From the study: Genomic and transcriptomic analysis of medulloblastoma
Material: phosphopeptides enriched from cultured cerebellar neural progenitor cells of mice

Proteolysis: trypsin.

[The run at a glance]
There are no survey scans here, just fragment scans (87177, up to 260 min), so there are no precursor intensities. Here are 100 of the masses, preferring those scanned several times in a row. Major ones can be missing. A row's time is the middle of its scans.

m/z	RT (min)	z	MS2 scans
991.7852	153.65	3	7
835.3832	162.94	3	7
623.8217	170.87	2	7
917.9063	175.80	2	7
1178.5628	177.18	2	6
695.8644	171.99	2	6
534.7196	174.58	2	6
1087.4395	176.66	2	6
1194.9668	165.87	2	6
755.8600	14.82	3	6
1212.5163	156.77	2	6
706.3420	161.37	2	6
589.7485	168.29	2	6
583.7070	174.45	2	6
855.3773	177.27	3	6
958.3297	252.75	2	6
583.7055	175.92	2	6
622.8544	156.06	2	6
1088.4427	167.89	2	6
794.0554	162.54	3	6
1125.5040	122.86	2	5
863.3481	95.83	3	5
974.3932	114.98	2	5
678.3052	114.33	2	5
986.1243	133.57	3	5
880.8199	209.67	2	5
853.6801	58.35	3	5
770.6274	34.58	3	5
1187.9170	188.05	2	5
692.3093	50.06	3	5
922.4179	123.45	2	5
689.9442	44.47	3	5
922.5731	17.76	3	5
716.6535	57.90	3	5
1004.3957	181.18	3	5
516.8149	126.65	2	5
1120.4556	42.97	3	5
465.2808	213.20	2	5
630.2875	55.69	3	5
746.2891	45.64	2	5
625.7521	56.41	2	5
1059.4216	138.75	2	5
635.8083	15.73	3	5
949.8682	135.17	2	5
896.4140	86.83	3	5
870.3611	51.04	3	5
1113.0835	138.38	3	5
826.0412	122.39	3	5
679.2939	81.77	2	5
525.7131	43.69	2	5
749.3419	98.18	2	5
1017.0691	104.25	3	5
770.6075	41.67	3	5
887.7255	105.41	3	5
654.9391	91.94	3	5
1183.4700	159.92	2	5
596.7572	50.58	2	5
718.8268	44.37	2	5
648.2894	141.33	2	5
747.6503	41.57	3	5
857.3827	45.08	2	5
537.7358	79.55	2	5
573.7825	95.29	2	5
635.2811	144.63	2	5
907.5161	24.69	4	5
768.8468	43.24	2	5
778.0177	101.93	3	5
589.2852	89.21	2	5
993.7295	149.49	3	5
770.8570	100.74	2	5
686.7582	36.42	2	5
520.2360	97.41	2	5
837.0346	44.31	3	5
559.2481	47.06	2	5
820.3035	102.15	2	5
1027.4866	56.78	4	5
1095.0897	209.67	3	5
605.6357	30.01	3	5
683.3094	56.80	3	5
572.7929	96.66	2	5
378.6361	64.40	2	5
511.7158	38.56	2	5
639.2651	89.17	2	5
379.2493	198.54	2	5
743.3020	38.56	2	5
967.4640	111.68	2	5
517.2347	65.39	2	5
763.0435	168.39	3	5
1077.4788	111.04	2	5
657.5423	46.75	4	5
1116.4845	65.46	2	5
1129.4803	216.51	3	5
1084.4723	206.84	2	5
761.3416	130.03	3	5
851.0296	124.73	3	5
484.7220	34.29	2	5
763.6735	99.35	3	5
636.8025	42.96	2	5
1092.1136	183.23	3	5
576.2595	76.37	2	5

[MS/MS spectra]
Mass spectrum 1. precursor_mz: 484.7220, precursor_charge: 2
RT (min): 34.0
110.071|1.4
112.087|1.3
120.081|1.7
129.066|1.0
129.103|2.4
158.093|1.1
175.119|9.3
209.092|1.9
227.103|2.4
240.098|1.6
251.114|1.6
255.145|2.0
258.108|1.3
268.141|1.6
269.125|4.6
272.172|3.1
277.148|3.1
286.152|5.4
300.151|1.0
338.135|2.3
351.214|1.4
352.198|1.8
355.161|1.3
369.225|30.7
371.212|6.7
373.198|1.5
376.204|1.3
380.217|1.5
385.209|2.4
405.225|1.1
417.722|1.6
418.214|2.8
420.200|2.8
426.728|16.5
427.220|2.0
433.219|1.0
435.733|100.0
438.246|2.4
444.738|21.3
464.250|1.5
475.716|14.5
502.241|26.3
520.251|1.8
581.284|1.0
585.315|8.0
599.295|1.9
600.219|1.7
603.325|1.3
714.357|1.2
Fragment ions: imm R-NH3 (112.087), imm F (120.081), y1-NH3 (158.093), y1 (175.119), y2-NH3 (255.145), b2-H2O (268.141), b2-NH3 (269.125), y2 (272.172), b2 (286.152), b5-H3PO4²⁺ (300.151), y3-H2O (351.214), y3-NH3 (352.198), y3 (369.225), y6-H3PO4²⁺ (371.212), a3 (405.225), y6²⁺ (420.200), b3 (433.219), p-H3PO4²⁺ (435.733), y4-H3PO4 (438.246), p-H2O²⁺ (475.716), b4-H3PO4 (502.241), y5-H3PO4 (585.315), b5-H3PO4 (599.295), b4 (600.219)
Possible sequences:
  ERFS(ph)PPR, 99%
From: Serrate RNA effector molecule homolog (Srrt, Q99MR6)

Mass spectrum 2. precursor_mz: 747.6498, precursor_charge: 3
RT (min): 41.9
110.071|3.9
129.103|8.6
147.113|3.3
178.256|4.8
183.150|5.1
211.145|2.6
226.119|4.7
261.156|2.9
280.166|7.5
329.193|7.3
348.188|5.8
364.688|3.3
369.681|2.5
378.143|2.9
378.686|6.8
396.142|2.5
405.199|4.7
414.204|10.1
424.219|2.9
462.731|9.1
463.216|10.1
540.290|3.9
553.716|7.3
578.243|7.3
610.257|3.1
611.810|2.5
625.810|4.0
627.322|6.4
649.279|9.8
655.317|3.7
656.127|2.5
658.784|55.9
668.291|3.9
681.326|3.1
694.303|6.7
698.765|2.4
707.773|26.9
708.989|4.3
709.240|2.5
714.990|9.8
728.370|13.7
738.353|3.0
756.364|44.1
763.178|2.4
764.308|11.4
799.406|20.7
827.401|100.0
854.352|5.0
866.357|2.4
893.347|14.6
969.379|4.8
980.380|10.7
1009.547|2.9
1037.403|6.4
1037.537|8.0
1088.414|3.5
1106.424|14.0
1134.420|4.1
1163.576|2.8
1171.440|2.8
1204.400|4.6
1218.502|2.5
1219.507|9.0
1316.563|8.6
Fragment ions: y1-H2O (129.103), y1 (147.113), int(PL-CO) (183.150), int(PL) (211.145), y2 (261.156), b3 (329.193), y3 (348.188), b7-H2O²⁺ (369.681), int(PLS(ph)) (378.143), b7²⁺ (378.686), b8-H2O²⁺ (405.199), b8²⁺ (414.204), b9²⁺ (462.731), y4 (463.216), b5 (540.290), y11-H3PO4²⁺ (553.716), y5 (578.243), y12-H3PO4²⁺ (610.257), b13-H3PO4²⁺ (625.810), b6 (627.322), y6 (649.279), y13-H3PO4²⁺ (658.784), y14-H3PO4²⁺ (694.303), y13-H2O²⁺ (698.765), y13²⁺ (707.773), p-H3PO4³⁺ (714.990), a7 (728.370), b7-H2O (738.353), b7 (756.364), y7 (764.308), a8 (799.406), b8 (827.401), y8 (893.347), y9 (980.380), a10 (1009.547), y10 (1037.403), b10 (1037.537), y11-H3PO4 (1106.424), b12-H3PO4 (1163.576), y11 (1204.400), y12-H3PO4 (1219.507), y13-H3PO4 (1316.563)
Possible sequences:
  TARPNSEAPLS(ph)GSEDADDSNK, 99%
From: Eukaryotic translation initiation factor 5B (Eif5b, Q05D44)

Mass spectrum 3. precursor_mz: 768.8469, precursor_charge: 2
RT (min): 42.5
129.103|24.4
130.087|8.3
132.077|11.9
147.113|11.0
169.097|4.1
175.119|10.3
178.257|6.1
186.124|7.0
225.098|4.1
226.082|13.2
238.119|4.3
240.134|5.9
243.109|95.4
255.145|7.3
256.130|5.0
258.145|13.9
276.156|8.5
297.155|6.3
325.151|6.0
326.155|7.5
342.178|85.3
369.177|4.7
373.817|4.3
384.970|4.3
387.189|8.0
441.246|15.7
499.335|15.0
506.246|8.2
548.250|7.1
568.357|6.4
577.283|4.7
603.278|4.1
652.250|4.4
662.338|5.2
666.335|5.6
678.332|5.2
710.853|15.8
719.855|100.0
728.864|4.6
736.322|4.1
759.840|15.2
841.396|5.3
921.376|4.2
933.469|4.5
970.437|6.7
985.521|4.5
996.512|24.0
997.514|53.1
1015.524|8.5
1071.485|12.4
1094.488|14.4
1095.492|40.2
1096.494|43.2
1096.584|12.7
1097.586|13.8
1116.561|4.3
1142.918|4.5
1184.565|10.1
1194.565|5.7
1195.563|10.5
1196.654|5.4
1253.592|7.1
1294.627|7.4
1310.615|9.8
Fragment ions: y1-H2O (129.103), y1-NH3 (130.087), y1 (147.113), b2-NH3 (169.097), b2 (186.124), b3-H3PO4 (255.145), y2-H2O (258.145), y2 (276.156), y3-H2O (387.189), y4 (506.246), y5 (577.283), y6 (678.332), p-H3PO4²⁺ (719.855), p-H2O²⁺ (759.840), y7 (841.396), b9-H3PO4 (933.469), y8 (970.437), y9 (1071.485), y10 (1184.565), y11-H3PO4 (1253.592), y12-H3PO4 (1310.615)
Possible sequences:
  KGS(ph)ITEYTATEEK, 98%
From: BCL2/adenovirus E1B 19 kDa protein-interacting protein 2 (Bnip2, O54940)

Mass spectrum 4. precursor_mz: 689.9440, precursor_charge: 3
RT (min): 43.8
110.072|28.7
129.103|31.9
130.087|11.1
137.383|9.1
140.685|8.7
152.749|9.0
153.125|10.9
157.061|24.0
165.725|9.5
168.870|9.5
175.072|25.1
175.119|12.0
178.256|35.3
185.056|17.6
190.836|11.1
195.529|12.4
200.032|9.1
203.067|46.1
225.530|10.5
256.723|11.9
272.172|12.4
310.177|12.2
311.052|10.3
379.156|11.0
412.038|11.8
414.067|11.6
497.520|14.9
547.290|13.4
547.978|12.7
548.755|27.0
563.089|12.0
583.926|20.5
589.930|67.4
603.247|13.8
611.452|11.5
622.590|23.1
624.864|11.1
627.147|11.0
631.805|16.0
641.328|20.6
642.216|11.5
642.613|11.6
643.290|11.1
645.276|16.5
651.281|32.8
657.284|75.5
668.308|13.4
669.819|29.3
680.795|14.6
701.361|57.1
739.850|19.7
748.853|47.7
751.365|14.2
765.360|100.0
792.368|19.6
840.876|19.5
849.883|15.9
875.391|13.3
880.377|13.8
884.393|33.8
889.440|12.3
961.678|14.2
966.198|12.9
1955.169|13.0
Fragment ions: imm H (110.072), y1-H2O (129.103), y1-NH3 (130.087), a2 (175.072), b2-H2O (185.056), b2 (203.067), y2 (310.177), y5-CH4SO (547.290), y10²⁺ (548.755), b12-H3PO4²⁺ (603.247), y17³⁺ (622.590), y6-NH3 (651.281), p-H3PO4³⁺ (657.284), y6 (668.308), y12²⁺ (669.819), y7-CH4SO (701.361), y14-H2O²⁺ (739.850), y14²⁺ (748.853), y7 (765.360), y15²⁺ (792.368), y16-H2O²⁺ (840.876), y16²⁺ (849.883), y17-H3PO4²⁺ (884.393)
Possible sequences:
  SDS(ph)DSGTELGHHPGGPM(ox)YK, 95%
From: Transcription factor SOX-8 (Sox8, Q04886)

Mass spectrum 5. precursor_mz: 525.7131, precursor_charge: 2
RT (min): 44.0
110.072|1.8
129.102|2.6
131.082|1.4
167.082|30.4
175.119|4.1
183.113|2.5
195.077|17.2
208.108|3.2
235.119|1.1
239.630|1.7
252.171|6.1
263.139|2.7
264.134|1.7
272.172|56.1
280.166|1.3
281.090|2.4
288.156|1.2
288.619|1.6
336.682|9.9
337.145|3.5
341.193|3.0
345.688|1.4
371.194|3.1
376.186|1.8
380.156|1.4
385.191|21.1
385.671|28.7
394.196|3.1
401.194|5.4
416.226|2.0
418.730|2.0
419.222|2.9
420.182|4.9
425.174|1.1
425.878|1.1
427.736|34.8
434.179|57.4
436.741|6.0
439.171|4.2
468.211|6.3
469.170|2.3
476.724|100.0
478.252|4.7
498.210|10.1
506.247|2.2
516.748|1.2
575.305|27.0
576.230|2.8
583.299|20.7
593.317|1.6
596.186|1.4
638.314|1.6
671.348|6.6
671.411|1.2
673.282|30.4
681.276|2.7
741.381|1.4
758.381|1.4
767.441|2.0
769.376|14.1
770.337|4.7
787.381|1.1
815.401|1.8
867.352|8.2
Fragment ions: imm H (110.072), y1 (175.119), b2-H3PO4 (183.113), int(PH) (235.119), y4-H3PO4²⁺ (239.630), y2 (272.172), b3-H3PO4 (280.166), b2 (281.090), y5-H3PO4²⁺ (288.156), y4²⁺ (288.619), y6-H3PO4²⁺ (336.682), y5²⁺ (337.145), y3-H3PO4 (341.193), y6²⁺ (385.671), y7-H3PO4²⁺ (420.182), y3 (439.171), y7²⁺ (469.170), p-H3PO4²⁺ (476.724), y4-H3PO4 (478.252), y5-H3PO4 (575.305), y4 (576.230), y5 (673.282), b6-H3PO4 (681.276), y6 (770.337)
Possible sequences:
  LS(ph)PPHS(ph)PR, 99%
From: Rho guanine nucleotide exchange factor 2 (Arhgef2, Q60875)

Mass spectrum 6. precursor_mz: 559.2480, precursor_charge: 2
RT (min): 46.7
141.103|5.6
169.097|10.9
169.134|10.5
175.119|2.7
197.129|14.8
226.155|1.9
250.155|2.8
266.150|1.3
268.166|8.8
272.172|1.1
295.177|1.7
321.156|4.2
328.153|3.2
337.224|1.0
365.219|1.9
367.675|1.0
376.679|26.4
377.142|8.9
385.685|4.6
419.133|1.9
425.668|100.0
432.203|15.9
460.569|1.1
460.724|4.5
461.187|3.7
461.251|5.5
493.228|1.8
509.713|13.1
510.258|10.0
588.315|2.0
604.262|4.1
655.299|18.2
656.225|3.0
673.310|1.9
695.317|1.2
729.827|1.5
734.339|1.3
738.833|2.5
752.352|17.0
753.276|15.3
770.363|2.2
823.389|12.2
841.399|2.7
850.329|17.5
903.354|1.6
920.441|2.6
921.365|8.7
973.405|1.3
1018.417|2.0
Fragment ions: int(PA-CO) (141.103), int(PA) (169.097), a2 (169.134), y1 (175.119), b2 (197.129), b3-H2O (250.155), int(PAP) (266.150), b3 (268.166), y6-H3PO4²⁺ (328.153), a4 (337.224), b4 (365.219), y7-H3PO4²⁺ (376.679), y6²⁺ (377.142), int(PPGS(ph)) (419.133), y7²⁺ (425.668), y3 (432.203), y9-H3PO4²⁺ (460.724), y8²⁺ (461.187), y9²⁺ (509.713), p-H3PO4²⁺ (510.258), b7-H3PO4 (588.315), y6-H3PO4 (655.299), y5 (656.225), y7-H3PO4 (752.352), y6 (753.276), y8-H3PO4 (823.389), y7 (850.329), y8-H2O (903.354), y9-H3PO4 (920.441), y8 (921.365), y9 (1018.417)
Possible sequences:
  VPAPPGS(ph)PC(cam)R, 99%
From: Protein PML (Pml, Q60953)

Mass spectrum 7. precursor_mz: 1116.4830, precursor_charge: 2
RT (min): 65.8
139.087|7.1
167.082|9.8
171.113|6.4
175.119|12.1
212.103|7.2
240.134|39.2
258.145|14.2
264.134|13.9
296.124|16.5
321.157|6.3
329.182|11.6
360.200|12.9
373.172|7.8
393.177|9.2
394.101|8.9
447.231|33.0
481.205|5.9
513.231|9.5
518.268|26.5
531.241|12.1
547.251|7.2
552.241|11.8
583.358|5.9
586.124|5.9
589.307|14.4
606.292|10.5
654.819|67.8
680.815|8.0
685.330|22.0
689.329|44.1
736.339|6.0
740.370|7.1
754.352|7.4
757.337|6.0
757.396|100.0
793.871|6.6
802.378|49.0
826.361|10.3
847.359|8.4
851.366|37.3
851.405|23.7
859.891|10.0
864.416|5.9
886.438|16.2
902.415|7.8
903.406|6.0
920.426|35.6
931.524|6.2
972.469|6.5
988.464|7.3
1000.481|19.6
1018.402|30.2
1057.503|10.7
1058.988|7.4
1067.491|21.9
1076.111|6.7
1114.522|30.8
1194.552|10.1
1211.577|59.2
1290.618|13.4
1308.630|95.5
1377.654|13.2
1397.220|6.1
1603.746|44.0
Fragment ions: int(VA) (171.113), y1 (175.119), int(PGG) (212.103), b3-H2O (240.134), b3 (258.145), b4 (329.182), y3 (360.200), int(VASD) (373.172), int(PES(ph)) (394.101), y4 (447.231), b6-H2O (513.231), y5 (518.268), b6 (531.241), int(PPGGNE) (552.241), y6 (589.307), y13²⁺ (606.292), y14²⁺ (654.819), y15-H3PO4²⁺ (689.329), y8-NH3 (740.370), b8 (757.337), y8 (757.396), y17-H3PO4²⁺ (802.378), b9-H3PO4 (826.361), y17²⁺ (851.366), y18-H3PO4²⁺ (859.891), y9 (886.438), y19-H3PO4²⁺ (903.406), y21-H3PO4²⁺ (988.464), y10 (1000.481), y11 (1057.503), p-H3PO4²⁺ (1067.491), y12 (1114.522), y13-NH3 (1194.552), y13 (1211.577), y14-H2O (1290.618), y14 (1308.630), y15-H3PO4 (1377.654), y17-H3PO4 (1603.746)
Possible sequences:
  ASVASDPES(ph)PPGGNEPAAASGQR, 99%
From: mRNA cap guanine-N(7) methyltransferase (Rnmt, Q9D0L8)

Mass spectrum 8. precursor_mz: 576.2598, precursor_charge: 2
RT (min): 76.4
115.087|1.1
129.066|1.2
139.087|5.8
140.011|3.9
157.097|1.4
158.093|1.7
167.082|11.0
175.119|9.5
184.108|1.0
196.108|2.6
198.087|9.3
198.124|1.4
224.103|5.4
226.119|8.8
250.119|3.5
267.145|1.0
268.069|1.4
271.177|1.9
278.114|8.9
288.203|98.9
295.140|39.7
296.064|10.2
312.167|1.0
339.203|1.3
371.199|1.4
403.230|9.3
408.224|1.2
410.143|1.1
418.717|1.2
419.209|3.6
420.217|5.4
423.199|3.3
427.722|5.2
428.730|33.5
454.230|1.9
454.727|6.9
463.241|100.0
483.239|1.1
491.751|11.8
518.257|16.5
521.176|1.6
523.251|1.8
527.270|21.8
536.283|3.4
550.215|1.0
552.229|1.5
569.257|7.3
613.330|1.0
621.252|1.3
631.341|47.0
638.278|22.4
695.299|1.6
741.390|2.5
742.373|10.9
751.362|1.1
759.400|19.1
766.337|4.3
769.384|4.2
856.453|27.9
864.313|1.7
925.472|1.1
Fragment ions: b2 (129.066), y1-NH3 (158.093), y1 (175.119), b3-H3PO4 (198.087), int(PQ-CO) (198.124), int(PQ) (226.119), a3 (268.069), y2-NH3 (271.177), y2 (288.203), b4-H3PO4 (295.140), b3 (296.064), int(PQL) (339.203), y6-H2O²⁺ (371.199), y3 (403.230), y7-NH3²⁺ (420.217), b5-H3PO4 (423.199), y7²⁺ (428.730), int(PQLD) (454.230), y8-H3PO4²⁺ (463.241), y9-H3PO4²⁺ (491.751), y4 (518.257), b5 (521.176), p-H3PO4²⁺ (527.270), b6-H3PO4 (536.283), int(PQLDD) (569.257), y5-H2O (613.330), y5 (631.341), y6-H2O (741.390), y6-NH3 (742.373), y6 (759.400), b8-H3PO4 (766.337), y7 (856.453), b8 (864.313), y8-H3PO4 (925.472)
Possible sequences:
  AGS(ph)PQLDDIR, 99%
From: Translation initiation factor eIF2B subunit epsilon (Eif2b5, Q8CHW4)

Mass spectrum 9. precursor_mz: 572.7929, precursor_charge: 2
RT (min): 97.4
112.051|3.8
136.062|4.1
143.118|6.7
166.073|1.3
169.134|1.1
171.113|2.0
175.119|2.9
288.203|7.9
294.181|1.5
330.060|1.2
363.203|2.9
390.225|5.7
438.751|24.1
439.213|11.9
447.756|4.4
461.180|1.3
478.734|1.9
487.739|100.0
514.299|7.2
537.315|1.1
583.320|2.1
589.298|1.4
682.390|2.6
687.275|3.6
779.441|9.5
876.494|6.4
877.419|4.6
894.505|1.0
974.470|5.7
Fragment ions: a2 (143.118), b2 (171.113), y1 (175.119), y2 (288.203), int(VPP) (294.181), y7-H3PO4²⁺ (390.225), y8-H3PO4²⁺ (438.751), y7²⁺ (439.213), int(PPVS(ph)) (461.180), y8-H2O²⁺ (478.734), y8²⁺ (487.739), y4 (514.299), y5-H3PO4 (583.320), y6-H3PO4 (682.390), int(PPVS(ph)PE) (687.275), y7-H3PO4 (779.441), y8-H3PO4 (876.494), y7 (877.419), y8 (974.470)
Possible sequences:
  AVPPVS(ph)PELR, 99%
From: Chromosome alignment-maintaining phosphoprotein 1 (Champ1, Q8K327)

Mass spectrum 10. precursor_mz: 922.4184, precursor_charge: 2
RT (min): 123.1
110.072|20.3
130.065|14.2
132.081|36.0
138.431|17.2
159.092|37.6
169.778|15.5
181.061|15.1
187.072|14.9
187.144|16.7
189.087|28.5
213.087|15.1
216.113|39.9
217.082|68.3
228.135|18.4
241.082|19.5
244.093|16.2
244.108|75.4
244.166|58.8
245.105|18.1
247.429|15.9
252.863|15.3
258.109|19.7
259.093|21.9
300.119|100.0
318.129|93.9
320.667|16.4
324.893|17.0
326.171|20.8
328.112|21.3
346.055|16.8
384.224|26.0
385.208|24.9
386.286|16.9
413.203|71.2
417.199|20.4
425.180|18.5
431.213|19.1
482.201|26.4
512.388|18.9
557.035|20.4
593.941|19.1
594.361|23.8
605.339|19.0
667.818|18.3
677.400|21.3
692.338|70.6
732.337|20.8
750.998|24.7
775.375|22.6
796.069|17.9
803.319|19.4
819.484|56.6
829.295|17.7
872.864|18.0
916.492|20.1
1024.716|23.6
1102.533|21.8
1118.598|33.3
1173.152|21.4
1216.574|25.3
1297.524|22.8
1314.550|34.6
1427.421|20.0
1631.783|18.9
Fragment ions: a2 (189.087), b2 (217.082), y2 (244.166), b3-H2O (300.119), b3 (318.129), y4-H3PO4 (384.224), b4-H2O (413.203), y3 (425.180), b4 (431.213), y4 (482.201), y6-H3PO4 (594.361), y6 (692.338), y7-H3PO4 (775.375), y10-H3PO4 (1102.533), y11-H3PO4 (1216.574), y11-NH3 (1297.524), y11 (1314.550)
Possible sequences:
  SETLVNAQQT(ph)PLGT(ph)PK, 99%
From: Paralemmin-1 (Palm, Q9Z0P4)

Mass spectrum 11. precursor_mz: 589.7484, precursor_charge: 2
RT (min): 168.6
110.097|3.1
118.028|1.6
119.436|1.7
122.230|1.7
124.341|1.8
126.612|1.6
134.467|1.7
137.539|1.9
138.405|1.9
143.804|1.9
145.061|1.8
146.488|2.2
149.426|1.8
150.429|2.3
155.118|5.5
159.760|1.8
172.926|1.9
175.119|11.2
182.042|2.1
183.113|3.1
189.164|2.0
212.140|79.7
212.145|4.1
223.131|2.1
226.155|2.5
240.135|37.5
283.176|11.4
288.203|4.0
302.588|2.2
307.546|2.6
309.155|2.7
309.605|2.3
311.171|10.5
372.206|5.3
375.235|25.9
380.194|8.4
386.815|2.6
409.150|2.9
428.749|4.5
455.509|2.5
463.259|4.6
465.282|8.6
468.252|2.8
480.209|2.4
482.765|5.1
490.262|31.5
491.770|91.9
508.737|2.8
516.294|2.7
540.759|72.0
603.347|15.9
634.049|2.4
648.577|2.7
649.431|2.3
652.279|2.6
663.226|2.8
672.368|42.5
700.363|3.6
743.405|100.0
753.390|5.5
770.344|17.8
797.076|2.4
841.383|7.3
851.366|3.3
Fragment ions: y1 (175.119), b3-H3PO4 (240.135), y2 (288.203), b4-H3PO4 (311.171), y7-H3PO4²⁺ (372.206), y3 (375.235), b4 (409.150), y8-H3PO4²⁺ (428.749), y4 (490.262), p-H3PO4²⁺ (540.759), y5 (603.347), y6-H3PO4 (672.368), y7-H3PO4 (743.405), y6 (770.344), y7 (841.383)
Possible sequences:
  GS(ph)LAS(ph)LDSLR, 99%
From: Catenin delta-1 (Ctnnd1, P30999)

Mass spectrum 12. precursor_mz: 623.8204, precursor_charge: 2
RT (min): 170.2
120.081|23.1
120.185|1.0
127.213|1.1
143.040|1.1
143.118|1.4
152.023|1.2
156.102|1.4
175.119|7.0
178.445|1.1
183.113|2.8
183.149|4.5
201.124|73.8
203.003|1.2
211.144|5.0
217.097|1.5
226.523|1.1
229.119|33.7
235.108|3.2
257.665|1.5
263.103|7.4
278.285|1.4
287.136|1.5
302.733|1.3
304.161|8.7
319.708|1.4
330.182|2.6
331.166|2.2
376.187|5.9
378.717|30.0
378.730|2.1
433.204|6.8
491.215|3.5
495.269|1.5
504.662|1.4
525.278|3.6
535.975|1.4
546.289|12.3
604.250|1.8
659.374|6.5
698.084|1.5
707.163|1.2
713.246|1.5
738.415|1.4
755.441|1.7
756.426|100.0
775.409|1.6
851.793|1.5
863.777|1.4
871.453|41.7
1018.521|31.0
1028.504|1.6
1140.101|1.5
Fragment ions: imm F (120.081), y1 (175.119), int(PI-CO) (183.149), a2 (201.124), int(PI) (211.144), b2 (229.119), int(FD-CO) (235.108), int(FD) (263.103), y2-NH3 (287.136), y2 (304.161), b3 (376.187), y6²⁺ (378.717), y3 (433.204), b4 (491.215), y4 (546.289), y5 (659.374), y6-H2O (738.415), y6 (756.426), y7 (871.453), y8 (1018.521)
Possible sequences:
  DLFDPIIEER, 99%
From: Creatine kinase B-type (Ckb, Q04447)

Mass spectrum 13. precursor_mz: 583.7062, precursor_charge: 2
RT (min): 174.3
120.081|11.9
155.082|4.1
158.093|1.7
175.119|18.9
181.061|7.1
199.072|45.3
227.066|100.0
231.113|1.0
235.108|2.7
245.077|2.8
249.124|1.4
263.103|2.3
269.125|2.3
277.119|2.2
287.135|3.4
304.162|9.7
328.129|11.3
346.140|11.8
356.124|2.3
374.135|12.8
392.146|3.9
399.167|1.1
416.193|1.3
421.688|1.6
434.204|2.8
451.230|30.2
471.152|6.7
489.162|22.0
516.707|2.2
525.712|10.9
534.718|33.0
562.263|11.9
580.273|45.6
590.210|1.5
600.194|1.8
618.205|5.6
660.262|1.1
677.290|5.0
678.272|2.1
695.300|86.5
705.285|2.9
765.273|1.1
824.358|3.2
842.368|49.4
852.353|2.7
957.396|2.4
Fragment ions: imm F (120.081), y1-NH3 (158.093), y1 (175.119), b2-H3PO4 (227.066), int(DF-CO) (235.108), int(DE) (245.077), int(EF-CO) (249.124), int(DF) (263.103), int(EF) (277.119), y2-NH3 (287.135), y2 (304.162), b3-H3PO4 (374.135), int(FDE) (392.146), y6²⁺ (421.688), y3-NH3 (434.204), y3 (451.230), b4-H3PO4 (489.162), p-H3PO4²⁺ (534.718), y4-H2O (562.263), y4 (580.273), b5-H3PO4 (618.205), y5-H2O (677.290), y5-NH3 (678.272), y5 (695.300), b6-H3PO4 (765.273), y6-H2O (824.358), y6 (842.368), y7 (957.396)
Possible sequences:
  (ac)-S(ph)DFDEFER, 99%
From: Splicing factor U2AF 65 kDa subunit (U2af2, P26369)

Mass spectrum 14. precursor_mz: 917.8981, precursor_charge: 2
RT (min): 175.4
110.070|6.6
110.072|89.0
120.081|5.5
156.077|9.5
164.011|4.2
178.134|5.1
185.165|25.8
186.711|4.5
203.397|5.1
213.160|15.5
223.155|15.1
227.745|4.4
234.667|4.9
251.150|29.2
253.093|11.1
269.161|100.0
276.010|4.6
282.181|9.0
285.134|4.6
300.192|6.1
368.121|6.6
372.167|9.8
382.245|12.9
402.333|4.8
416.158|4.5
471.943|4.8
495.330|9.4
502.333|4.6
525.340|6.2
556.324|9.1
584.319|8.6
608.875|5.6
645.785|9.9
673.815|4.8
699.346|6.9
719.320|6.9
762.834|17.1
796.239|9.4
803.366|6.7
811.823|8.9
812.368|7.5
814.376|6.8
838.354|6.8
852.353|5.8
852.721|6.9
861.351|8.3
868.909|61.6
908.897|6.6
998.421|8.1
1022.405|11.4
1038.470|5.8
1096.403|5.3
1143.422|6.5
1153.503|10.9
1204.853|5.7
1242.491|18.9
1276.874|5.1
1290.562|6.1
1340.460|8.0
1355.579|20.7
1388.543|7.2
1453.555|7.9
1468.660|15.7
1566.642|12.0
Fragment ions: imm H (110.072), imm F (120.081), a2 (185.165), b2 (213.160), y2-H2O (251.150), int(HD) (253.093), y2 (269.161), b3-H2O (282.181), int(FH) (285.134), b3 (300.192), int(HDD) (368.121), int(SFH) (372.167), y3 (382.245), y4 (495.330), a5 (556.324), b5 (584.319), y11-H3PO4²⁺ (645.785), b6 (699.346), y12-H3PO4²⁺ (719.320), y13-H3PO4²⁺ (762.834), b14-H3PO4²⁺ (803.366), y13²⁺ (811.823), y14-H3PO4²⁺ (812.368), b7 (814.376), b14²⁺ (852.353), y14²⁺ (861.351), p-H3PO4²⁺ (868.909), p-H2O²⁺ (908.897), b9-H3PO4 (998.421), y9-H3PO4 (1038.470), b9 (1096.403), y10-H3PO4 (1153.503), b11-H3PO4 (1242.491), y11-H3PO4 (1290.562), b11 (1340.460), b12-H3PO4 (1355.579), y11 (1388.543), b12 (1453.555), b13-H3PO4 (1468.660), b13 (1566.642)
Possible sequences:
  LVSFHDDS(ph)DEDLLHI, 99%
From: Cation-independent mannose-6-phosphate receptor (Igf2r, Q07113)

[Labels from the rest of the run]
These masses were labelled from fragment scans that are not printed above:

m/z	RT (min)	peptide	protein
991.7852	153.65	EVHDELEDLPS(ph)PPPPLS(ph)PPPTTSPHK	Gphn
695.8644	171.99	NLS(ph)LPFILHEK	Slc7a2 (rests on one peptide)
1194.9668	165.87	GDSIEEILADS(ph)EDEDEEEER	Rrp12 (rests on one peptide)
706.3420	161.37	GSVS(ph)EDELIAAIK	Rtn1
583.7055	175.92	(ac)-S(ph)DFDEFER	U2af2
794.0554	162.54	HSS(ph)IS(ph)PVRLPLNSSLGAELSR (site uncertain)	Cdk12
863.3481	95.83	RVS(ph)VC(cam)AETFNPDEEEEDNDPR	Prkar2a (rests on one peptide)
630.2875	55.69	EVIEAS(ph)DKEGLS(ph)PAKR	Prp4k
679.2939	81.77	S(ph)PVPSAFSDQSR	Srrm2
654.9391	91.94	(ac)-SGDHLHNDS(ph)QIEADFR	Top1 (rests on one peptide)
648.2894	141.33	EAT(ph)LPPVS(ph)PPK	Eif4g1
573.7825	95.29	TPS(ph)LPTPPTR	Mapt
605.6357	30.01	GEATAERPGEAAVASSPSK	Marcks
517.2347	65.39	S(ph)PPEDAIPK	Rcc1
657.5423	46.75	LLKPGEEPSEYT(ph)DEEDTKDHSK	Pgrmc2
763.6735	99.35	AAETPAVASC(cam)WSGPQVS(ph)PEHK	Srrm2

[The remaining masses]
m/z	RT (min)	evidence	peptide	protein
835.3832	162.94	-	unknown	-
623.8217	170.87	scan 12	DLFDPIIEER	Ckb
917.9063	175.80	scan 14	LVSFHDDS(ph)DEDLLHI	Igf2r
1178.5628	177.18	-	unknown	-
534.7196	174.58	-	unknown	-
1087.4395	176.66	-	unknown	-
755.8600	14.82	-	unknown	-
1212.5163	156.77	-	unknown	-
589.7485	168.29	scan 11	GS(ph)LAS(ph)LDSLR	Ctnnd1
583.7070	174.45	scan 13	(ac)-S(ph)DFDEFER	U2af2
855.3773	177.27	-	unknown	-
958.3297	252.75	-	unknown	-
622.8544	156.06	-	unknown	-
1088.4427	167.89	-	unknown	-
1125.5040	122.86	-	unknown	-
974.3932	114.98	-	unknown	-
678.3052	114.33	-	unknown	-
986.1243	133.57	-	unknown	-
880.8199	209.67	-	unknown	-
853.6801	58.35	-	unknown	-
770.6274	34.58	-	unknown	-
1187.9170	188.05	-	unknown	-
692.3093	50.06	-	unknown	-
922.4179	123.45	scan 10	SETLVNAQQT(ph)PLGT(ph)PK	Palm
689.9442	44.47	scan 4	SDS(ph)DSGTELGHHPGGPM(ox)YK	Sox8
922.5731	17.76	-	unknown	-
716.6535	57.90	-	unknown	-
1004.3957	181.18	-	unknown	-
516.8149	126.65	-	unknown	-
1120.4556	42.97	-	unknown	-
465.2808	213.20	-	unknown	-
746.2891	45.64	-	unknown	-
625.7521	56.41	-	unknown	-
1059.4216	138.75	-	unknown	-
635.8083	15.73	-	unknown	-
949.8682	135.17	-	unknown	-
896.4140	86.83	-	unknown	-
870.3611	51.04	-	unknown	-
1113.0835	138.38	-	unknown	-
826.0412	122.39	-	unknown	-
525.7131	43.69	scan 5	LS(ph)PPHS(ph)PR	Arhgef2
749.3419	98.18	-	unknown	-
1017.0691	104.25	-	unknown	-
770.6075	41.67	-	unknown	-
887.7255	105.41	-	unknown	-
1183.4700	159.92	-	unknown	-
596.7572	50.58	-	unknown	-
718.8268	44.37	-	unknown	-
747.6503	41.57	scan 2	TARPNSEAPLS(ph)GSEDADDSNK	Eif5b
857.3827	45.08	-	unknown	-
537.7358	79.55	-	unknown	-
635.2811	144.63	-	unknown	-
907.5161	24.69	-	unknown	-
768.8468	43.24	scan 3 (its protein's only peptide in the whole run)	KGS(ph)ITEYTATEEK	Bnip2 (rests on one peptide)
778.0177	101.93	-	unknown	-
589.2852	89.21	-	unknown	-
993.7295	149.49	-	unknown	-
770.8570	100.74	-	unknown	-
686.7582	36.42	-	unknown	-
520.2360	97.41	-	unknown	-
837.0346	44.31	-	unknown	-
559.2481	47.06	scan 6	VPAPPGS(ph)PC(cam)R	Pml
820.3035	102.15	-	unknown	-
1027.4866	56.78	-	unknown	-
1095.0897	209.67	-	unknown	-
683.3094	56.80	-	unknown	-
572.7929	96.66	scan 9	AVPPVS(ph)PELR	Champ1
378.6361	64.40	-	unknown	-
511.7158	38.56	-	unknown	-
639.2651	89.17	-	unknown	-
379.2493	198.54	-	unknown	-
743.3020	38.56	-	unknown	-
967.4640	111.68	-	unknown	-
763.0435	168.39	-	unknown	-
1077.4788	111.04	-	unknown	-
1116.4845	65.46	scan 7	ASVASDPES(ph)PPGGNEPAAASGQR	Rnmt
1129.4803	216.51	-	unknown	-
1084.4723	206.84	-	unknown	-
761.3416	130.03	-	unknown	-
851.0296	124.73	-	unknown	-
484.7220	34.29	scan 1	ERFS(ph)PPR	Srrt
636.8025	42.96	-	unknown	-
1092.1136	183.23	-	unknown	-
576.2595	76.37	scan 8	AGS(ph)PQLDDIR	Eif2b5

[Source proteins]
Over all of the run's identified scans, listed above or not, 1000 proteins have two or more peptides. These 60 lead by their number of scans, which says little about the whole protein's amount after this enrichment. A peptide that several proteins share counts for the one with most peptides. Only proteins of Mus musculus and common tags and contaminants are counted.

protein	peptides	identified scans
Serine/arginine repetitive matrix protein 2 (Srrm2, Q8BTI8)	49	326
Nucleophosmin (Npm1, Q61937)	7	247
Serine/arginine repetitive matrix protein 1 (Srrm1, Q52KI8)	27	194
Microtubule-associated protein 1B (Map1b, P14873)	35	168
Nestin (Nes, Q6P5H2)	38	153
Heat shock protein HSP 90-beta (Hsp90ab1, P11499)	22	147
Microtubule-associated protein 2 (Map2, P20357)	20	138
Calnexin (Canx, P35564)	9	122
Large ribosomal subunit protein P2 (Rplp2, P99027)	4	122
Myristoylated alanine-rich C-kinase substrate (Marcks, P26645)	18	110
Microtubule-associated protein tau (Mapt, P10637)	12	107
Thyroid hormone receptor-associated protein 3 (Thrap3, Q569Z6)	18	106
Nuclear ubiquitous casein and cyclin-dependent kinase substrate 1 (Nucks1, Q80XU3)	10	104
Prostaglandin E synthase 3 (Ptges3, Q9R0Q7)	2	95
Reticulon-4 (Rtn4, Q99P72)	15	92
Hepatoma-derived growth factor (Hdgf, P51859)	10	80
DNA replication licensing factor MCM2 (Mcm2, P97310)	7	78
Astrocytic phosphoprotein PEA-15 (Pea15, Q62048)	2	77
Heterogeneous nuclear ribonucleoprotein K (Hnrnpk, P61979)	6	76
Apoptotic chromatin condensation inducer in the nucleus (Acin1, Q9JIX8)	15	75
Bcl-2-associated transcription factor 1 (Bclaf1, Q8K019)	19	74
Heterogeneous nuclear ribonucleoprotein U (Hnrnpu, Q8VEK3)	10	74
Histone deacetylase 2 (Hdac2, P70288)	6	72
Transformer-2 protein homolog alpha (Tra2a, Q6PFR5)	5	72
Microtubule-associated protein 4 (Map4, P27546)	11	71
Microfibrillar-associated protein 1A (Mfap1a, C0HKD8)	3	66
Pyruvate dehydrogenase E1 component subunit alpha, somatic form, mitochondrial (Pdha1, P35486)	3	66
Rho guanine nucleotide exchange factor 7 (Arhgef7, Q9ES28)	7	63
ATP-binding cassette sub-family F member 1 (Abcf1, Q6P542)	6	61
Transcription intermediary factor 1-beta (Trim28, Q62318)	6	60
DNA topoisomerase 2-beta (Top2b, Q64511)	9	57
Chromosome alignment-maintaining phosphoprotein 1 (Champ1, Q8K327)	18	56
Acetyl-CoA carboxylase 1 (Acaca, Q5SWU9)	4	56
Hepatic and glial cell adhesion molecule (Hepacam, Q640R3)	6	54
BUD13 homolog (Bud13, Q8R149)	14	52
Acetyl-coenzyme A synthetase, cytoplasmic (Acss2, Q9QXG4)	2	52
Eukaryotic translation initiation factor 2 subunit 2 (Eif2s2, Q99L45)	2	52
GTP-binding protein 1 (Gtpbp1, O08582)	2	50
SWI/SNF complex subunit SMARCC1 (Smarcc1, P97496)	7	49
Elongation factor 1-delta (Eef1d, P57776)	3	48
Sister chromatid cohesion protein PDS5 homolog B (Pds5b, Q4VA53)	11	47
Lamina-associated polypeptide 2, isoforms beta/delta/epsilon/gamma (Tmpo, Q61029)	6	47
Lamin-B1 (Lmnb1, P14733)	4	46
PC4 and SFRS1-interacting protein (Psip1, Q99JF8)	8	45
Heterogeneous nuclear ribonucleoprotein A1 (Hnrnpa1, P49312)	7	45
Chromodomain-helicase-DNA-binding protein 4 (Chd4, Q6PDQ2)	7	45
Nuclear factor 1 X-type (Nfix, P70257)	3	45
Elongation factor 1-beta (Eef1b, O70251)	5	43
Nucleolar RNA helicase 2 (Ddx21, Q9JIK5)	5	42
Nucleolar protein 56 (Nop56, Q9D6Z1)	6	41
Nuclear factor 1 A-type (Nfia, Q02780)	3	41
Eukaryotic translation initiation factor 3 subunit B (Eif3b, Q8JZQ9)	5	40
Vimentin (Vim, P20152)	13	39
Tubulin alpha-1A chain (Tuba1a, P68369) (or a close relative)	12	39
Eukaryotic translation initiation factor 4E-binding protein 1 (Eif4ebp1, Q60876)	7	39
Protein LSM14 homolog A (Lsm14a, Q8K2F8)	7	39
Stathmin (Stmn1, P54227)	5	39
Centrosomal protein of 170 kDa (Cep170, Q6A065)	12	38
Histone H1.5 (H1-5, P43276)	7	38
Hydroxymethylglutaryl-CoA synthase, cytoplasmic (Hmgcs1, Q8JZK9)	7	38